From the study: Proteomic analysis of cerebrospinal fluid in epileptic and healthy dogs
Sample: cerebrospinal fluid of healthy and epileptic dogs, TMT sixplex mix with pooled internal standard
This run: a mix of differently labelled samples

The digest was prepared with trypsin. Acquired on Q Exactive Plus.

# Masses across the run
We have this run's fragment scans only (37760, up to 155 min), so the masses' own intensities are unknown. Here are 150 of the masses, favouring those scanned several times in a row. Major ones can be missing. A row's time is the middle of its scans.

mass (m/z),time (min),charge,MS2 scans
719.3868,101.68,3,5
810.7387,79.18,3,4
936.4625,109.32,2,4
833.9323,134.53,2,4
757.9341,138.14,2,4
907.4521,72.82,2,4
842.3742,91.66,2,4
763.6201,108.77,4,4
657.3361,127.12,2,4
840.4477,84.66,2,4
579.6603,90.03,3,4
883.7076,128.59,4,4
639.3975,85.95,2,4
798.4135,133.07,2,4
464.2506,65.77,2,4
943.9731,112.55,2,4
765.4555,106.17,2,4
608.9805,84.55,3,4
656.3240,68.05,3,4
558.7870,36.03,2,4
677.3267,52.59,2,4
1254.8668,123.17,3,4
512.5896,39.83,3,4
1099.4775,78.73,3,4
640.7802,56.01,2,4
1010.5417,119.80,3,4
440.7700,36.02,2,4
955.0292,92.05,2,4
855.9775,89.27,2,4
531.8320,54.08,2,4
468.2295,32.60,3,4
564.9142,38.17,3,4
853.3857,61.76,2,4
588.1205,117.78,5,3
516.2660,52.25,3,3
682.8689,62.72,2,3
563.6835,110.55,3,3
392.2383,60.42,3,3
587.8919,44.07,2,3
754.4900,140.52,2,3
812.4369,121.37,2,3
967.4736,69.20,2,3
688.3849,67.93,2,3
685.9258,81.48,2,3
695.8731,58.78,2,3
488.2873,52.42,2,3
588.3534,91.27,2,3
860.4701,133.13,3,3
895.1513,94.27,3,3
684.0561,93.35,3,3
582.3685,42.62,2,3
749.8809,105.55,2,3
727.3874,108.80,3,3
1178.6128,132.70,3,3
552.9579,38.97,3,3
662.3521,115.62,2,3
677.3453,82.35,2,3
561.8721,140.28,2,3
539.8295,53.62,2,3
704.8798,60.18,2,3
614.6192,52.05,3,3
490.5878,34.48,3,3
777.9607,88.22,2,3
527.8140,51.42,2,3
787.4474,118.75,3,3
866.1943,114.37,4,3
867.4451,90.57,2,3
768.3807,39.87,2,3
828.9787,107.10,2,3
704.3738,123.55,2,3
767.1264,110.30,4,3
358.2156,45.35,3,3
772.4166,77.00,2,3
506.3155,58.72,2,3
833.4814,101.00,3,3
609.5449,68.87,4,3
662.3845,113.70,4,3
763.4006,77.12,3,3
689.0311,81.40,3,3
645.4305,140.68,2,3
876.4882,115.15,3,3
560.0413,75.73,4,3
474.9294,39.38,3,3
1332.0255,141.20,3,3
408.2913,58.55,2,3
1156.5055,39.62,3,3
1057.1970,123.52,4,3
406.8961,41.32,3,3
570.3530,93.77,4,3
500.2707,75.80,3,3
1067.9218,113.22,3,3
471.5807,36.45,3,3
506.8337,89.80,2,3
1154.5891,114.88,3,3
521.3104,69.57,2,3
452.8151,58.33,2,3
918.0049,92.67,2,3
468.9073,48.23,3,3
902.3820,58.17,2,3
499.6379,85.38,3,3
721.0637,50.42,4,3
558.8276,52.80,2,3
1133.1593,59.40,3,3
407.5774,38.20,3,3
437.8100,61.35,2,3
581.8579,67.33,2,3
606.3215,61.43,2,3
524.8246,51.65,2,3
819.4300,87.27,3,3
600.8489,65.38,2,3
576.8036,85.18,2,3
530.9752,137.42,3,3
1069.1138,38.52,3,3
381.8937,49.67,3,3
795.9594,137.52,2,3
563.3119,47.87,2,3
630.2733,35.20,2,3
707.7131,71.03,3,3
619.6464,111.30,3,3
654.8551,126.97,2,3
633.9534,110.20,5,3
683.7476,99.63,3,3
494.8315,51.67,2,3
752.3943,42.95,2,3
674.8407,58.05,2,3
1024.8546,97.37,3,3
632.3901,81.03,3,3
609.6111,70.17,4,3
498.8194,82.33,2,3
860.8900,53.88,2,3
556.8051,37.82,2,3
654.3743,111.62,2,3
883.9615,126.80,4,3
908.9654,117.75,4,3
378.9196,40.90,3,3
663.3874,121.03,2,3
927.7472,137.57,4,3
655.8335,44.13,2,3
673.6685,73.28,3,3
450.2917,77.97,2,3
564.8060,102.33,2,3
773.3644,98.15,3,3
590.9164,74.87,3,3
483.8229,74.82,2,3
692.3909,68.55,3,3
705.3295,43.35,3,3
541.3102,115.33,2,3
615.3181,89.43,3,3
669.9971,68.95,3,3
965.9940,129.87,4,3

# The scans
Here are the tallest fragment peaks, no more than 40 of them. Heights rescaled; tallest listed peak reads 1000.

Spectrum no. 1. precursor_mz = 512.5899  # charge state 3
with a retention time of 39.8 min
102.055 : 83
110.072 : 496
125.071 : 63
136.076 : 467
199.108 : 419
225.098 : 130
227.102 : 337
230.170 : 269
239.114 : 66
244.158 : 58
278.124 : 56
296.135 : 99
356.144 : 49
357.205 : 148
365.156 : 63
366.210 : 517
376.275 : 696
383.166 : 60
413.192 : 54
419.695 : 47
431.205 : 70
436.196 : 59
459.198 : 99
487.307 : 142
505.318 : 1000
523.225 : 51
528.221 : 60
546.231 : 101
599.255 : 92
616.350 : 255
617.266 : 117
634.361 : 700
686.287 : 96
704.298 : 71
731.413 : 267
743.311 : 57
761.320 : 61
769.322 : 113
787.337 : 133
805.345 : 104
Top candidate: YGTHSASTPEEK(tmt) 0.99
Source protein: Secretogranin-1 (SHLD1, A0A8C0QEE4)
What each peak is: 102.055 immonium E; 110.072 immonium H; 136.076 immonium Y; 199.108 internal TP; 225.098 internal HS; 227.102 internal PE; 230.170 cleaved tag; 239.114 internal TH; 244.158 y2-H2O++; 278.124 internal GTH-H2O; 296.135 internal GTH; 356.144 internal PEE; 357.205 y4-H2O++; 366.210 y4++; 376.275 y1; 383.166 internal GTHS; 431.205 a4; 459.198 b4; 487.307 y2-H2O; 505.318 y2; 528.221 b5-H2O; 546.231 b5; 599.255 b6-H2O; 616.350 y3-H2O; 617.266 b6; 634.361 y3; 686.287 b7-H2O; 704.298 b7; 731.413 y4; 787.337 b8-H2O; 805.345 b8

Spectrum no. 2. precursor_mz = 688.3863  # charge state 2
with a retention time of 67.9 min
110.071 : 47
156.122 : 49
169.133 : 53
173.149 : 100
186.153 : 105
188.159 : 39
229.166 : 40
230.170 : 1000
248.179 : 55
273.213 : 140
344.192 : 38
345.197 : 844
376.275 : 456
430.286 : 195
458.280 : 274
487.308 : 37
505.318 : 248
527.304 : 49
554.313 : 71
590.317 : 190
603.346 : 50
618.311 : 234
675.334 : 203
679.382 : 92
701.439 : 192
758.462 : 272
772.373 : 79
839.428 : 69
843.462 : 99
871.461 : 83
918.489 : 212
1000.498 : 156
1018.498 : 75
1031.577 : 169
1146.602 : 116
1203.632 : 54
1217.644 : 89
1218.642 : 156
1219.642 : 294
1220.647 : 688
Top candidate: (tmt)-DLC(cam)GPVEK(tmt) 0.99
Source protein: Lipocalin/cytosolic fatty-acid binding domain-containing protein (A0A8C0NNL4)
What each peak is: 230.170 cleaved tag; 345.197 b1; 376.275 y1; 430.286 a2; 458.280 b2; 487.308 y2-H2O; 505.318 y2; 590.317 a3; 618.311 b3; 675.334 b4; 679.382 precursor-H2O++; 701.439 y4; 758.462 y5; 843.462 a6; 871.461 b6; 918.489 y6; 1000.498 b7; 1031.577 y7

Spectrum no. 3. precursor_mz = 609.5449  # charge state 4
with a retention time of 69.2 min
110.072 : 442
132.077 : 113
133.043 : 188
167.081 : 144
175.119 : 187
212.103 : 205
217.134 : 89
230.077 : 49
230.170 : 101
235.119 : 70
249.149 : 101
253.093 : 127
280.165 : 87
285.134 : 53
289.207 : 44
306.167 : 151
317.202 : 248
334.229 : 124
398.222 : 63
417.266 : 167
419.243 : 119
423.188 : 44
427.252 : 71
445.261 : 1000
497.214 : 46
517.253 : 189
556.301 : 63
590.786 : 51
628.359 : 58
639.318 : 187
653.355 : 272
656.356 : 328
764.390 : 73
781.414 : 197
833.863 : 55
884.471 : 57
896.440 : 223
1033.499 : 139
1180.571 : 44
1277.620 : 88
Top candidate: (tmt)-SQPNLDNC(cam)PFHDQPHLMR 0.99
Source protein: Cystatin domain-containing protein (A0A8C0P7S5)
What each peak is: 110.072 immonium H; 133.043 immonium C(cam); 175.119 y1; 212.103 internal PN; 230.077 internal DN; 230.170 cleaved tag; 235.119 internal PH; 253.093 internal HD; 285.134 internal FH; 289.207 a1; 317.202 b1; 417.266 a2; 419.243 y3; 427.252 b2-H2O; 445.261 b2; 497.214 internal PFHD; 517.253 y8++; 556.301 y4; 590.786 y9++; 628.359 a4; 639.318 y10++; 653.355 y5; 656.356 b4; 764.390 y6-NH3; 781.414 y6; 833.863 y13++; 884.471 b6; 896.440 y7; 1033.499 y8; 1180.571 y9; 1277.620 y10

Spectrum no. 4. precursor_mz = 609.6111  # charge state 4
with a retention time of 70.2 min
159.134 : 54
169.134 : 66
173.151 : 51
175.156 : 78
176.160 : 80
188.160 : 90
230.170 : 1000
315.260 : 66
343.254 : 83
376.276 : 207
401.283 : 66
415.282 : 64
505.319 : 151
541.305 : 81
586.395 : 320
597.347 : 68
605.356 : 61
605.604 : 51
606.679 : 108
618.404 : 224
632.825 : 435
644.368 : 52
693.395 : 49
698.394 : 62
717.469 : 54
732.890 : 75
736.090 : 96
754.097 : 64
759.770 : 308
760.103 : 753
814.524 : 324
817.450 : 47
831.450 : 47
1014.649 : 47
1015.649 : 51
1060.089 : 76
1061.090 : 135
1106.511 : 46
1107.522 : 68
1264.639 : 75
Top candidate: (tmt)-LK(tmt)EC(cam)C(cam)DK(tmt)PVLEK(tmt) 0.99
Source protein: Albumin (ALB, P49822)
What each peak is: 230.170 cleaved tag; 315.260 a1; 343.254 b1; 376.276 y1; 415.282 b3++; 505.319 y2; 541.305 b7+++; 586.395 y6++; 605.356 precursor-NH3++++; 605.604 precursor-NH3++++ 13C; 606.679 b9+++; 618.404 y3; 632.825 b6++; 644.368 b10+++; 698.394 y11+++; 717.469 y4; 814.524 y5; 1264.639 b6

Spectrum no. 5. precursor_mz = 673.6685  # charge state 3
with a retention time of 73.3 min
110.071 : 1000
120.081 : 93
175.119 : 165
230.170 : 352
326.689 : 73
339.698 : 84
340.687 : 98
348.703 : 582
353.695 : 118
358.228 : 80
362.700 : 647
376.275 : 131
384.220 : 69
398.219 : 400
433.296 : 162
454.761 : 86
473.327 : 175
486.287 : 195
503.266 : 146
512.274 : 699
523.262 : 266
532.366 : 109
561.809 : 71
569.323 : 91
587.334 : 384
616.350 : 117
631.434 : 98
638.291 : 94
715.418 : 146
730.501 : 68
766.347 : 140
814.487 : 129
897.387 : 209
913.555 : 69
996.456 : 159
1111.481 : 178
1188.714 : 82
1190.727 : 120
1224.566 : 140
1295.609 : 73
Top candidate: (tmt)-QQTHALDVMQDSFNR 0.99
Source protein: Clusterin (CLU, P25473)
What each peak is: 110.071 immonium H; 120.081 immonium F; 175.119 y1; 230.170 cleaved tag; 353.695 b4-H2O++; 358.228 b1; 362.700 b4++; 398.219 b5++; 454.761 b6++; 486.287 b2; 503.266 b7-H2O++; 512.274 b7++; 523.262 y4; 561.809 b8++; 569.323 b3-H2O; 587.334 b3; 638.291 y5; 766.347 y6; 897.387 y7; 996.456 y8; 1111.481 y9; 1224.566 y10; 1295.609 y11

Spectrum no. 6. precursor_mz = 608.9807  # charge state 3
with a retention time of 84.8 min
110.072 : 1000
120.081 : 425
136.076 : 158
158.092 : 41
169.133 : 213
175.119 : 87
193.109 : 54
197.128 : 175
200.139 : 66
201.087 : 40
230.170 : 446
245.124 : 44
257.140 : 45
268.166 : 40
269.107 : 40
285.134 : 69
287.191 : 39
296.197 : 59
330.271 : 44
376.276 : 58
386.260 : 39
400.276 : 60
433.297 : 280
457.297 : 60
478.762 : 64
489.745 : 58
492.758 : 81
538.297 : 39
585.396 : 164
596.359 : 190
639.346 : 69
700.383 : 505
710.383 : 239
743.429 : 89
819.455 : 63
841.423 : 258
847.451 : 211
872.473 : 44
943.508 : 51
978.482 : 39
Top candidate: (tmt)-GLGQDFHMATLYSR 0.99
Source protein: Prostaglandin-H2 D-isomerase (PTGDS, Q9XS65)
What each peak is: 110.072 immonium H; 120.081 immonium F; 136.076 immonium Y; 158.092 y1-NH3; 175.119 y1; 230.170 cleaved tag; 245.124 y2-NH3; 257.140 internal FH-CO; 269.107 internal HM; 285.134 internal FH; 287.191 b1; 400.276 b2; 457.297 b3; 489.745 y8++; 492.758 b7++; 538.297 y4; 639.346 y5; 700.383 b5; 710.383 y6; 819.455 a6; 841.423 y7; 847.451 b6; 978.482 y8

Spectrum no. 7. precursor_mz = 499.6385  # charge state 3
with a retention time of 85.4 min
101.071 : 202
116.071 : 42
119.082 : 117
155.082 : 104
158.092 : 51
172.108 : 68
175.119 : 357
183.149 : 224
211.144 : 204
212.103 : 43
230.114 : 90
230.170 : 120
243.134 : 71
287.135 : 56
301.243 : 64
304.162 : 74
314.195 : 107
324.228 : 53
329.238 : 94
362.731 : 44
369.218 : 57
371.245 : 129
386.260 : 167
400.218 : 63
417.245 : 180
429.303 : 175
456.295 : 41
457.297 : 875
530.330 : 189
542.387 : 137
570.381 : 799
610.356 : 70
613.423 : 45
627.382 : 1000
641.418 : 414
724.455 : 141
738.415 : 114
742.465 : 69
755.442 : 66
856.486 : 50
Top candidate: (tmt)-VGALATQPLLER 0.99
Source protein: Apolipoprotein E (APOE, P18649)
What each peak is: 101.071 immonium Q; 158.092 y1-NH3; 175.119 y1; 183.149 internal PL-CO; 211.144 internal PL; 212.103 internal TQ-H2O; 230.114 internal TQ; 230.170 cleaved tag; 243.134 internal LE; 287.135 y2-NH3; 301.243 a1; 304.162 y2; 314.195 y5++; 324.228 internal PLL; 329.238 b1; 369.218 y6-H2O++; 386.260 b2; 400.218 y3-NH3; 417.245 y3; 429.303 a3; 457.297 b3; 530.330 y4; 542.387 a4; 570.381 b4; 610.356 y5-NH3; 613.423 a5; 627.382 y5; 641.418 b5; 724.455 b6-H2O; 738.415 y6-NH3; 742.465 b6; 755.442 y6; 856.486 y7

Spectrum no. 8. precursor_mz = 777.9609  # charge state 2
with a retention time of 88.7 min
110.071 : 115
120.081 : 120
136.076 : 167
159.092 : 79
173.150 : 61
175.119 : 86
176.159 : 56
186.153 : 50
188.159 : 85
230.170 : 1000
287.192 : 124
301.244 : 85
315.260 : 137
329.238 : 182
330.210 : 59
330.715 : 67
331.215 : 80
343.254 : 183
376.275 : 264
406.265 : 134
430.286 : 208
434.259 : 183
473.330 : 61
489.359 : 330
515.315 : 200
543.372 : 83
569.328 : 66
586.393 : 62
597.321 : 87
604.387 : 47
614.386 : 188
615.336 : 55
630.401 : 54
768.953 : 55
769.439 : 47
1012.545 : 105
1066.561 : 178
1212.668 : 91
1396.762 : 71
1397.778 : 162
Top candidate: (tmt)-LSISGTYDLK(tmt) 0.99
Source protein: Serpin family A member 1 (SERPINA1, A0A8P0SPL0)
What each peak is: 136.076 immonium Y; 230.170 cleaved tag; 315.260 a1; 343.254 b1; 376.275 y1; 430.286 b2; 489.359 y2; 543.372 b3; 604.387 y3; 630.401 b4; 768.953 precursor-H2O++; 1012.545 y7; 1066.561 b8; 1212.668 y9

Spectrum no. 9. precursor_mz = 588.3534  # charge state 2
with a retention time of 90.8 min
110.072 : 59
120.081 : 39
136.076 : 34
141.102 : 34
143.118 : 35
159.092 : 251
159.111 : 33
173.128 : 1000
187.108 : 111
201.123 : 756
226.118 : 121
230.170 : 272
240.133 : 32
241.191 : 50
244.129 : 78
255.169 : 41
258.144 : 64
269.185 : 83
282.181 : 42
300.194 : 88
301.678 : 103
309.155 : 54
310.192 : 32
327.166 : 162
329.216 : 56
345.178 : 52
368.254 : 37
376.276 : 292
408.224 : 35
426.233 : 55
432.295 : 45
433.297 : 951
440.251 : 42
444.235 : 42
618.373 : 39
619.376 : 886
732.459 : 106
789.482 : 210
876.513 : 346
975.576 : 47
Top candidate: SLVSGLWGK(tmt) 0.99
Source protein: Hemoglobin subunit beta (HBB, P60524) (or a close relative)
What each peak is: 159.092 immonium W; 159.111 internal VS-CO; 173.128 a2; 187.108 internal VS; 201.123 b2; 226.118 internal VSG-H2O; 230.170 cleaved tag; 240.133 internal SGL-H2O; 244.129 internal VSG; 258.144 internal SGL; 282.181 b3-H2O; 300.194 b3; 376.276 y1; 426.233 b5-H2O; 433.297 y2; 619.376 y3; 732.459 y4; 789.482 y5; 876.513 y6; 975.576 y7

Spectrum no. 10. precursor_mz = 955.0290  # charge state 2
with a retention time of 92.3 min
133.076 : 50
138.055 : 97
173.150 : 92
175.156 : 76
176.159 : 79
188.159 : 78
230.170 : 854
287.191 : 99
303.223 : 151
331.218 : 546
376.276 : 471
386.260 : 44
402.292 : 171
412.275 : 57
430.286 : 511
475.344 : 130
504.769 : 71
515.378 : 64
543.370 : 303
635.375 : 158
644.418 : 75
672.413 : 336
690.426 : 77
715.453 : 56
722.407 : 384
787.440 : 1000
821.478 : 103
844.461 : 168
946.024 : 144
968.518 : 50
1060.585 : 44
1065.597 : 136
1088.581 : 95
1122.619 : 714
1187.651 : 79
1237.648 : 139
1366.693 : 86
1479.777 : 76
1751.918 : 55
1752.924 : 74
Top candidate: (tmt)-TVLEN(deam)GPFVSC(cam)VK(tmt) 0.99
Source protein: Serotransferrin (INHCA, A0A8C0TKF4)
What each peak is: 230.170 cleaved tag; 303.223 a1; 331.218 b1; 376.276 y1; 402.292 a2; 412.275 b2-H2O; 430.286 b2; 475.344 y2; 515.378 a3; 543.370 b3; 635.375 y3; 644.418 a4; 672.413 b4; 722.407 y4; 787.440 b5; 821.478 y5; 844.461 b6; 946.024 precursor-H2O++; 1060.585 a8; 1065.597 y7; 1088.581 b8; 1122.619 y8; 1187.651 b9; 1237.648 y9; 1366.693 y10; 1479.777 y11

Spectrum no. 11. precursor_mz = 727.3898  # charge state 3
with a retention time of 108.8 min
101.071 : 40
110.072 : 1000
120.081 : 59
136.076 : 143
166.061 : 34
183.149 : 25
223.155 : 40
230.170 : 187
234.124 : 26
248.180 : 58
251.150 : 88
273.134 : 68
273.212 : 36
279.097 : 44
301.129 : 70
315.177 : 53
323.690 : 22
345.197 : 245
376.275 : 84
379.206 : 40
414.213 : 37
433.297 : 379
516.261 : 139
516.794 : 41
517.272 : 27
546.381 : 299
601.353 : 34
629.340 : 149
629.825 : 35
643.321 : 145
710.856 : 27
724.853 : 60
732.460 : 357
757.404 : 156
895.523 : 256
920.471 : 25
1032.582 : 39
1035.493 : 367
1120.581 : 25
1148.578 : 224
Top candidate: (tmt)-N(deam)GNLQYDLHYWLGK(tmt) 0.99
Source protein: Gelsolin (GSN, A0A8P0N6J4)
What each peak is: 101.071 immonium Q; 110.072 immonium H; 136.076 immonium Y; 223.155 internal LH-CO; 230.170 cleaved tag; 251.150 internal LH; 273.134 internal HY-CO; 279.097 internal YD; 301.129 internal HY; 345.197 b1; 376.275 y1; 414.213 internal LHY; 433.297 y2; 516.261 b3; 516.794 y6++; 546.381 y3; 601.353 a4; 629.340 b4; 643.321 b9++; 724.853 b10++; 732.460 y4; 757.404 b5; 895.523 y5; 920.471 b6; 1032.582 y6; 1035.493 b7; 1120.581 a8; 1148.578 b8

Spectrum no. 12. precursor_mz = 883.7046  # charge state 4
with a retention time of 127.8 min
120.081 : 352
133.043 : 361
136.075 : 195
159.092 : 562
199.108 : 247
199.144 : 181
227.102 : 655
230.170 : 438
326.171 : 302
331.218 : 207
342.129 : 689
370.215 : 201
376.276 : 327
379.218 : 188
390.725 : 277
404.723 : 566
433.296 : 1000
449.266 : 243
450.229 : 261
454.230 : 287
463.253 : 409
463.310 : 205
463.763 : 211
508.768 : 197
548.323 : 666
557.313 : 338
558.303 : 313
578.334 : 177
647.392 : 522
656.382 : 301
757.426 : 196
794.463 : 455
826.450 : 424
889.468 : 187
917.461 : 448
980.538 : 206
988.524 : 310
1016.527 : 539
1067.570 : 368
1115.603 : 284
Top candidate: (tmt)-TPEVTC(cam)VVVDLDPEDPEVQISWFVDGK(tmt) 0.99
Source protein: Ig-like domain-containing protein (A0A8I3NT93)
What each peak is: 120.081 immonium F; 133.043 immonium C(cam); 159.092 immonium W; 199.108 internal PE-CO; 199.144 internal VV; 227.102 internal PE; 230.170 cleaved tag; 326.171 internal PEV; 331.218 b1; 342.129 internal DPE; 376.276 y1; 433.296 y2; 454.230 internal PEVQ; 548.323 y3; 557.313 b3; 647.392 y4; 656.382 b4; 757.426 b5; 794.463 y5; 889.468 a6; 917.461 b6; 980.538 y6; 1016.527 b7; 1067.570 y7; 1115.603 b8

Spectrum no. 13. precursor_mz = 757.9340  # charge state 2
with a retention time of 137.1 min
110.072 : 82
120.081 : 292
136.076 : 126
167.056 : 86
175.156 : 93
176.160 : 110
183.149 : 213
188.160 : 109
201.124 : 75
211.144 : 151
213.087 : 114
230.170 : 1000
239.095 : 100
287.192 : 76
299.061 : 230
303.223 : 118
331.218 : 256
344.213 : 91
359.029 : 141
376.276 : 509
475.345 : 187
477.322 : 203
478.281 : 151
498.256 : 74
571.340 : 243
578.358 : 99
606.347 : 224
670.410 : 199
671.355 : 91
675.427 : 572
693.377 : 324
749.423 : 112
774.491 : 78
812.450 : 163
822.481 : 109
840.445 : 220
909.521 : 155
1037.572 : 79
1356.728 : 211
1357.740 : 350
Top candidate: (tmt)-TFQSFPTTK(tmt) 0.99
Source protein: Hemoglobin subunit alpha (HBA, P60529) (or a close relative)
What each peak is: 120.081 immonium F; 230.170 cleaved tag; 303.223 a1; 331.218 b1; 376.276 y1; 477.322 y2; 478.281 b2; 578.358 a3; 606.347 b3; 675.427 y4; 693.377 b4; 749.423 precursor-NH3++; 812.450 a5; 822.481 y5; 840.445 b5; 909.521 y6; 1037.572 y7

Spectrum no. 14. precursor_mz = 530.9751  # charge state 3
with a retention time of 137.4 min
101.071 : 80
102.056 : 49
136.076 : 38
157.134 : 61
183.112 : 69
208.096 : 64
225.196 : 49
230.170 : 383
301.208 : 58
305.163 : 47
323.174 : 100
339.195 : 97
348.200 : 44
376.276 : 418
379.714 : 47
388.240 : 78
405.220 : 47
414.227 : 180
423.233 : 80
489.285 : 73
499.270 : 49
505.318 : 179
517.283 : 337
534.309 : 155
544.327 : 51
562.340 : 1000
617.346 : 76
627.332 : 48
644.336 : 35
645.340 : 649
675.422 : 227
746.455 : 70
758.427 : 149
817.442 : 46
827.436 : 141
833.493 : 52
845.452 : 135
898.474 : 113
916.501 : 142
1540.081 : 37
Top candidate: (tmt)-ASEQLSALGEK(tmt) 0.99
Source protein: Apolipoprotein A-I (APOA1, P02648)
What each peak is: 101.071 immonium Q; 102.056 immonium E; 230.170 cleaved tag; 301.208 b1; 376.276 y1; 388.240 b2; 489.285 a3; 499.270 b3-H2O; 505.318 y2; 517.283 b3; 544.327 y3-H2O; 562.340 y3; 617.346 a4; 627.332 b4-H2O; 645.340 b4; 675.422 y4; 746.455 y5; 758.427 b5; 827.436 b6-H2O; 833.493 y6; 845.452 b6; 898.474 b7-H2O; 916.501 b7

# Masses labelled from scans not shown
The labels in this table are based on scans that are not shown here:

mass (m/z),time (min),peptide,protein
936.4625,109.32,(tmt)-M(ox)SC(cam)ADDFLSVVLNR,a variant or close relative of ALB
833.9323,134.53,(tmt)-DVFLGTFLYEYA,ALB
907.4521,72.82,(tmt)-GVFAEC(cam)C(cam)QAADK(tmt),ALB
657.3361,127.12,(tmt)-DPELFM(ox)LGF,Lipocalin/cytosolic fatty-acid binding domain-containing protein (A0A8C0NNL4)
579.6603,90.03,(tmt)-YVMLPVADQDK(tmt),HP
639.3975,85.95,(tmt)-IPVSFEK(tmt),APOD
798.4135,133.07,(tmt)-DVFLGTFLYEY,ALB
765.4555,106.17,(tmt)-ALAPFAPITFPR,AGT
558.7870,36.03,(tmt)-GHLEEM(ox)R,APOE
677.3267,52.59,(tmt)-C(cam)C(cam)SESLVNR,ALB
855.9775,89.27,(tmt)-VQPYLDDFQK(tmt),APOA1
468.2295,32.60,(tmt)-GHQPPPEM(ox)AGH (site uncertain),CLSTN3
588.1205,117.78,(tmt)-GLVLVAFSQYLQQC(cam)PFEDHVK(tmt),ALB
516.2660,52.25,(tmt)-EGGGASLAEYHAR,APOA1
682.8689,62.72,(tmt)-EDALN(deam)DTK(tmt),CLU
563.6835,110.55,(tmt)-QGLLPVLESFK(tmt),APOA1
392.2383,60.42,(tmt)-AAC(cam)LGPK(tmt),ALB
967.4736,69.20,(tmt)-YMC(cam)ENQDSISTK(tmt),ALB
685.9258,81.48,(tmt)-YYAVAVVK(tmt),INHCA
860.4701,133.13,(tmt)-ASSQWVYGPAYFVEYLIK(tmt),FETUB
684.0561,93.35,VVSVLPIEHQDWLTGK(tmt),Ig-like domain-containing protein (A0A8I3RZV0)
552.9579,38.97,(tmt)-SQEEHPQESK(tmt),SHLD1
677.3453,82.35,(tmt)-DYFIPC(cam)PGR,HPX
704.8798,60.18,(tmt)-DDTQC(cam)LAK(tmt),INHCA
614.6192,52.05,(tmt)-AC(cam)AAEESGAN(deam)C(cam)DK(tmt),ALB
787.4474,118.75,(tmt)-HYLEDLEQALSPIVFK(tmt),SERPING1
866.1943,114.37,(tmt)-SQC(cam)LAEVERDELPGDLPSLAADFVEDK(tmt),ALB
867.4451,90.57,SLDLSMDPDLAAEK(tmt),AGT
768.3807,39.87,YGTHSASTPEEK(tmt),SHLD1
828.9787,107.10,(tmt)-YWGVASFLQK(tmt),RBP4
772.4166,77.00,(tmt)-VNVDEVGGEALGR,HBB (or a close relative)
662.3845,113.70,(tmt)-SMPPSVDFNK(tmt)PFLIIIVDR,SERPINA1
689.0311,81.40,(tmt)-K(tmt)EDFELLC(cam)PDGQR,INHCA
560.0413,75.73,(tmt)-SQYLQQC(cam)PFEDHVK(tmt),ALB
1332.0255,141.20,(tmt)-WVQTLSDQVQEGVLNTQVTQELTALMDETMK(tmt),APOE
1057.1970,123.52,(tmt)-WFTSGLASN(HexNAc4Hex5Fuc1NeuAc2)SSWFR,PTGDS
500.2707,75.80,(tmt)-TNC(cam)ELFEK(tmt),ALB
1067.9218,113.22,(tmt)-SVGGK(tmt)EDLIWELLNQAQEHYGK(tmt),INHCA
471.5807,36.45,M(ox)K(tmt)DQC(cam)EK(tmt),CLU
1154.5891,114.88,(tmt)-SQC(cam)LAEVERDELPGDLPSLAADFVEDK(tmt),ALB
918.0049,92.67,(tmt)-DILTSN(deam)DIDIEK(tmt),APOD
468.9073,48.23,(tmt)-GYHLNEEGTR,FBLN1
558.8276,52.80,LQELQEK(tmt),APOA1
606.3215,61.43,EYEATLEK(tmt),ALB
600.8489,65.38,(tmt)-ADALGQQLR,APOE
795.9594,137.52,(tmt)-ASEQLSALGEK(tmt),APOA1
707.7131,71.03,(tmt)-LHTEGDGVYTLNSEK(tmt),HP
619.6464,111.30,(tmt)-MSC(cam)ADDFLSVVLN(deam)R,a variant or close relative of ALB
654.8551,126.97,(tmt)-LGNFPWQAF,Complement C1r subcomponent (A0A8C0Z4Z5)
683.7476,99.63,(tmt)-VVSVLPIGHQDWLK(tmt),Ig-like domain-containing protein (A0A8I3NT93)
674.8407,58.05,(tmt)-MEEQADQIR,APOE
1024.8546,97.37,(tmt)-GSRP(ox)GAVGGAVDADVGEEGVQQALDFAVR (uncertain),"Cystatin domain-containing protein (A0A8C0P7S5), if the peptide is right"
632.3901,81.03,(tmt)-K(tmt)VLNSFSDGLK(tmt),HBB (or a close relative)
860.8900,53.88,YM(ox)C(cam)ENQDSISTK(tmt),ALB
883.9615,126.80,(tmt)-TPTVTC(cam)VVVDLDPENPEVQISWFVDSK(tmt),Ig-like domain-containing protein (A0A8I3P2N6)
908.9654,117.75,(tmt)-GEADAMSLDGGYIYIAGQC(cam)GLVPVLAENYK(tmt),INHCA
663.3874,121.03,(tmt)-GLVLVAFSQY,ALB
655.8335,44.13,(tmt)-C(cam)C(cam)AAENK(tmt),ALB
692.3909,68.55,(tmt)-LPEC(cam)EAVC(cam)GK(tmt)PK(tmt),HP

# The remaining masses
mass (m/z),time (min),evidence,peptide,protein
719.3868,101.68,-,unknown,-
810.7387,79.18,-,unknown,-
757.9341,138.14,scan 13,(tmt)-TFQSFPTTK(tmt),HBA (or a close relative)
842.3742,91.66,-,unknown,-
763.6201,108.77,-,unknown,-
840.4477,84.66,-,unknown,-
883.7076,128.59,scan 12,(tmt)-TPEVTC(cam)VVVDLDPEDPEVQISWFVDGK(tmt),Ig-like domain-containing protein (A0A8I3NT93)
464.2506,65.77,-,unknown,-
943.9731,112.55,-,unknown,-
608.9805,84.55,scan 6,(tmt)-GLGQDFHMATLYSR,PTGDS
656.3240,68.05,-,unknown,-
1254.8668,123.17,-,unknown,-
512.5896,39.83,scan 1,YGTHSASTPEEK(tmt),SHLD1
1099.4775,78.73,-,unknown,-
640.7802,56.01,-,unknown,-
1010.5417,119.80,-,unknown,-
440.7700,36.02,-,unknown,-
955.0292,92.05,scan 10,(tmt)-TVLEN(deam)GPFVSC(cam)VK(tmt),INHCA
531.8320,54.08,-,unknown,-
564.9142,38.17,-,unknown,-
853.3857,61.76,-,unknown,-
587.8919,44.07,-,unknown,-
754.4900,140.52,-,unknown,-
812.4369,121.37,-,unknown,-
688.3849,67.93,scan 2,(tmt)-DLC(cam)GPVEK(tmt),Lipocalin/cytosolic fatty-acid binding domain-containing protein (A0A8C0NNL4)
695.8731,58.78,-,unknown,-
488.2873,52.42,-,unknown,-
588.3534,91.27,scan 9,SLVSGLWGK(tmt),HBB (or a close relative)
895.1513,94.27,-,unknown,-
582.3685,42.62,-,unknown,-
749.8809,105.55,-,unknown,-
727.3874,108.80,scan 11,(tmt)-N(deam)GNLQYDLHYWLGK(tmt),GSN
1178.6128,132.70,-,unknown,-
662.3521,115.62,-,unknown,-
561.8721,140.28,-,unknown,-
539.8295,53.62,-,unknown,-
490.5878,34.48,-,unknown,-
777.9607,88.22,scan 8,(tmt)-LSISGTYDLK(tmt),SERPINA1
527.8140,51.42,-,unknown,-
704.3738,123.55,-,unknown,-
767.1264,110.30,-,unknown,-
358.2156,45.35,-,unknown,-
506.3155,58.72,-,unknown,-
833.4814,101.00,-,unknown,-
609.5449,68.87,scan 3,(tmt)-SQPNLDNC(cam)PFHDQPHLMR,Cystatin domain-containing protein (A0A8C0P7S5)
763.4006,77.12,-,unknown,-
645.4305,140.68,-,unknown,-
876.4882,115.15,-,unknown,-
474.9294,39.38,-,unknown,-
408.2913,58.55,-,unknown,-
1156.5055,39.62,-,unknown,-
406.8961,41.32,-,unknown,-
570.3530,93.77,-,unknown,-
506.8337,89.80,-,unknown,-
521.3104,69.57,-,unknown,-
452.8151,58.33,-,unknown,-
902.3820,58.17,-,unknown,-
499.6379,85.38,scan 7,(tmt)-VGALATQPLLER,APOE
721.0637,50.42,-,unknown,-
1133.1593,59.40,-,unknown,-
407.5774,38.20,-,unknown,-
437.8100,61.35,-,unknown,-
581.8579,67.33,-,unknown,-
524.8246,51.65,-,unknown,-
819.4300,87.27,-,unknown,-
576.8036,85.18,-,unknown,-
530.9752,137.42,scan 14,(tmt)-ASEQLSALGEK(tmt),APOA1
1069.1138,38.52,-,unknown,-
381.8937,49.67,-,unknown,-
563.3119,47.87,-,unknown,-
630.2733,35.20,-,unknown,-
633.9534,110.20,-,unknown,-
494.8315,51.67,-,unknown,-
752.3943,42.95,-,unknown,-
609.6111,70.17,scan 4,(tmt)-LK(tmt)EC(cam)C(cam)DK(tmt)PVLEK(tmt),ALB
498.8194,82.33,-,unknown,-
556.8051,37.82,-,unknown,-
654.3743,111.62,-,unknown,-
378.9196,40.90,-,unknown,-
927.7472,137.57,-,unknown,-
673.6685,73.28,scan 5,(tmt)-QQTHALDVMQDSFNR,CLU
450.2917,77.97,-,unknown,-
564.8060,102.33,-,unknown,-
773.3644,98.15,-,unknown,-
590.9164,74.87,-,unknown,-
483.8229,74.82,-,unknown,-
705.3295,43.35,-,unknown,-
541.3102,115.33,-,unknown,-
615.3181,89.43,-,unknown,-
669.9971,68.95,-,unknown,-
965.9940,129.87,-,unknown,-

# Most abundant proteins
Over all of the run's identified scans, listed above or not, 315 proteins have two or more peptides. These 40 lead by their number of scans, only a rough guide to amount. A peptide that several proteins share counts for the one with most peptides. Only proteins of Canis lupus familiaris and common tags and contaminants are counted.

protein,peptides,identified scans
"Albumin (ALB, P49822)",204,1543
"Serotransferrin (INHCA, A0A8C0TKF4)",121,507
"Complement C3 (C3, A0A8C0NYP3)",156,370
Ig-like domain-containing protein (A0A8I3NT93),64,238
"Apolipoprotein E (APOE, P18649)",44,225
"Angiotensinogen (AGT, A0A8C0NFU3)",69,214
"Clusterin (CLU, P25473)",47,203
"Apolipoprotein A-I (APOA1, P02648)",37,184
"C4a anaphylatoxin (LOC481722, A0A8P0PB17)",90,158
"Haptoglobin (HP, P19006)",43,158
"Hemoglobin subunit beta (HBB, P60524)",27,153
"Gelsolin (GSN, A0A8P0N6J4)",55,152
"Prostaglandin-H2 D-isomerase (PTGDS, Q9XS65)",29,134
"Serpin family A member 1 (SERPINA1, A0A8P0SPL0)",38,126
Cystatin domain-containing protein (A0A8C0P7S5),26,124
"Autotaxin (ENPP2, A0A8C0MLE8)",55,118
"Secretogranin-1 (SHLD1, A0A8C0QEE4)",47,111
"Hemoglobin subunit alpha (HBA, P60529)",25,111
"Hemopexin (HPX, A0A8C0T7L3)",31,109
"Vitamin D-binding protein (GC, A0A8P0TJY2)",39,105
Ig-like domain-containing protein (A0A8C0P0U2),25,105
"Alpha-2-macroglobulin (A2M, A0A8C0PDB0)",59,90
"Fibronectin (FN1, Q28275)",62,89
"Serpin family G member 1 (SERPING1, A0A8P0NZC4)",27,88
"Trypsin (P00761, Sus scrofa), a common contaminant",21,87
"Alpha-2-HS-glycoprotein (AHSG, A0A8C0P2U0)",24,81
"Complement factor H (CFH, A0A8C0S2A6)",56,78
Lipocalin/cytosolic fatty-acid binding domain-containing protein (A0A8C0NNL4),28,78
"Complement component C7 (C7, A0A8I3MQ72)",44,76
Chromogranin-A (A0A8C0LS36),31,71
"Transthyretin (TTR, A0A8C0YWX6)",20,71
"Plasminogen (PLG, A0A8C0N481)",41,67
"Plasma retinol-binding protein (RBP4, A0A8P0T552)",17,65
"Ceruloplasmin (CP, A0A8C0S5L9)",43,62
"Serpin family F member 1 (SERPINF1, A0A8C0PWC9)",34,62
"SPARC (SPARCL1, A0A8P0PH25)",29,61
Antithrombin-III (A0A8C0M2D1),30,58
"C-type lectin domain family 3 member B (CLEC3B, A0A8C0N269)",15,57
Thiol proteinase inhibitor (A0A8C0SVC3),24,50
Ig-like domain-containing protein (A0A8I3P2N6),14,49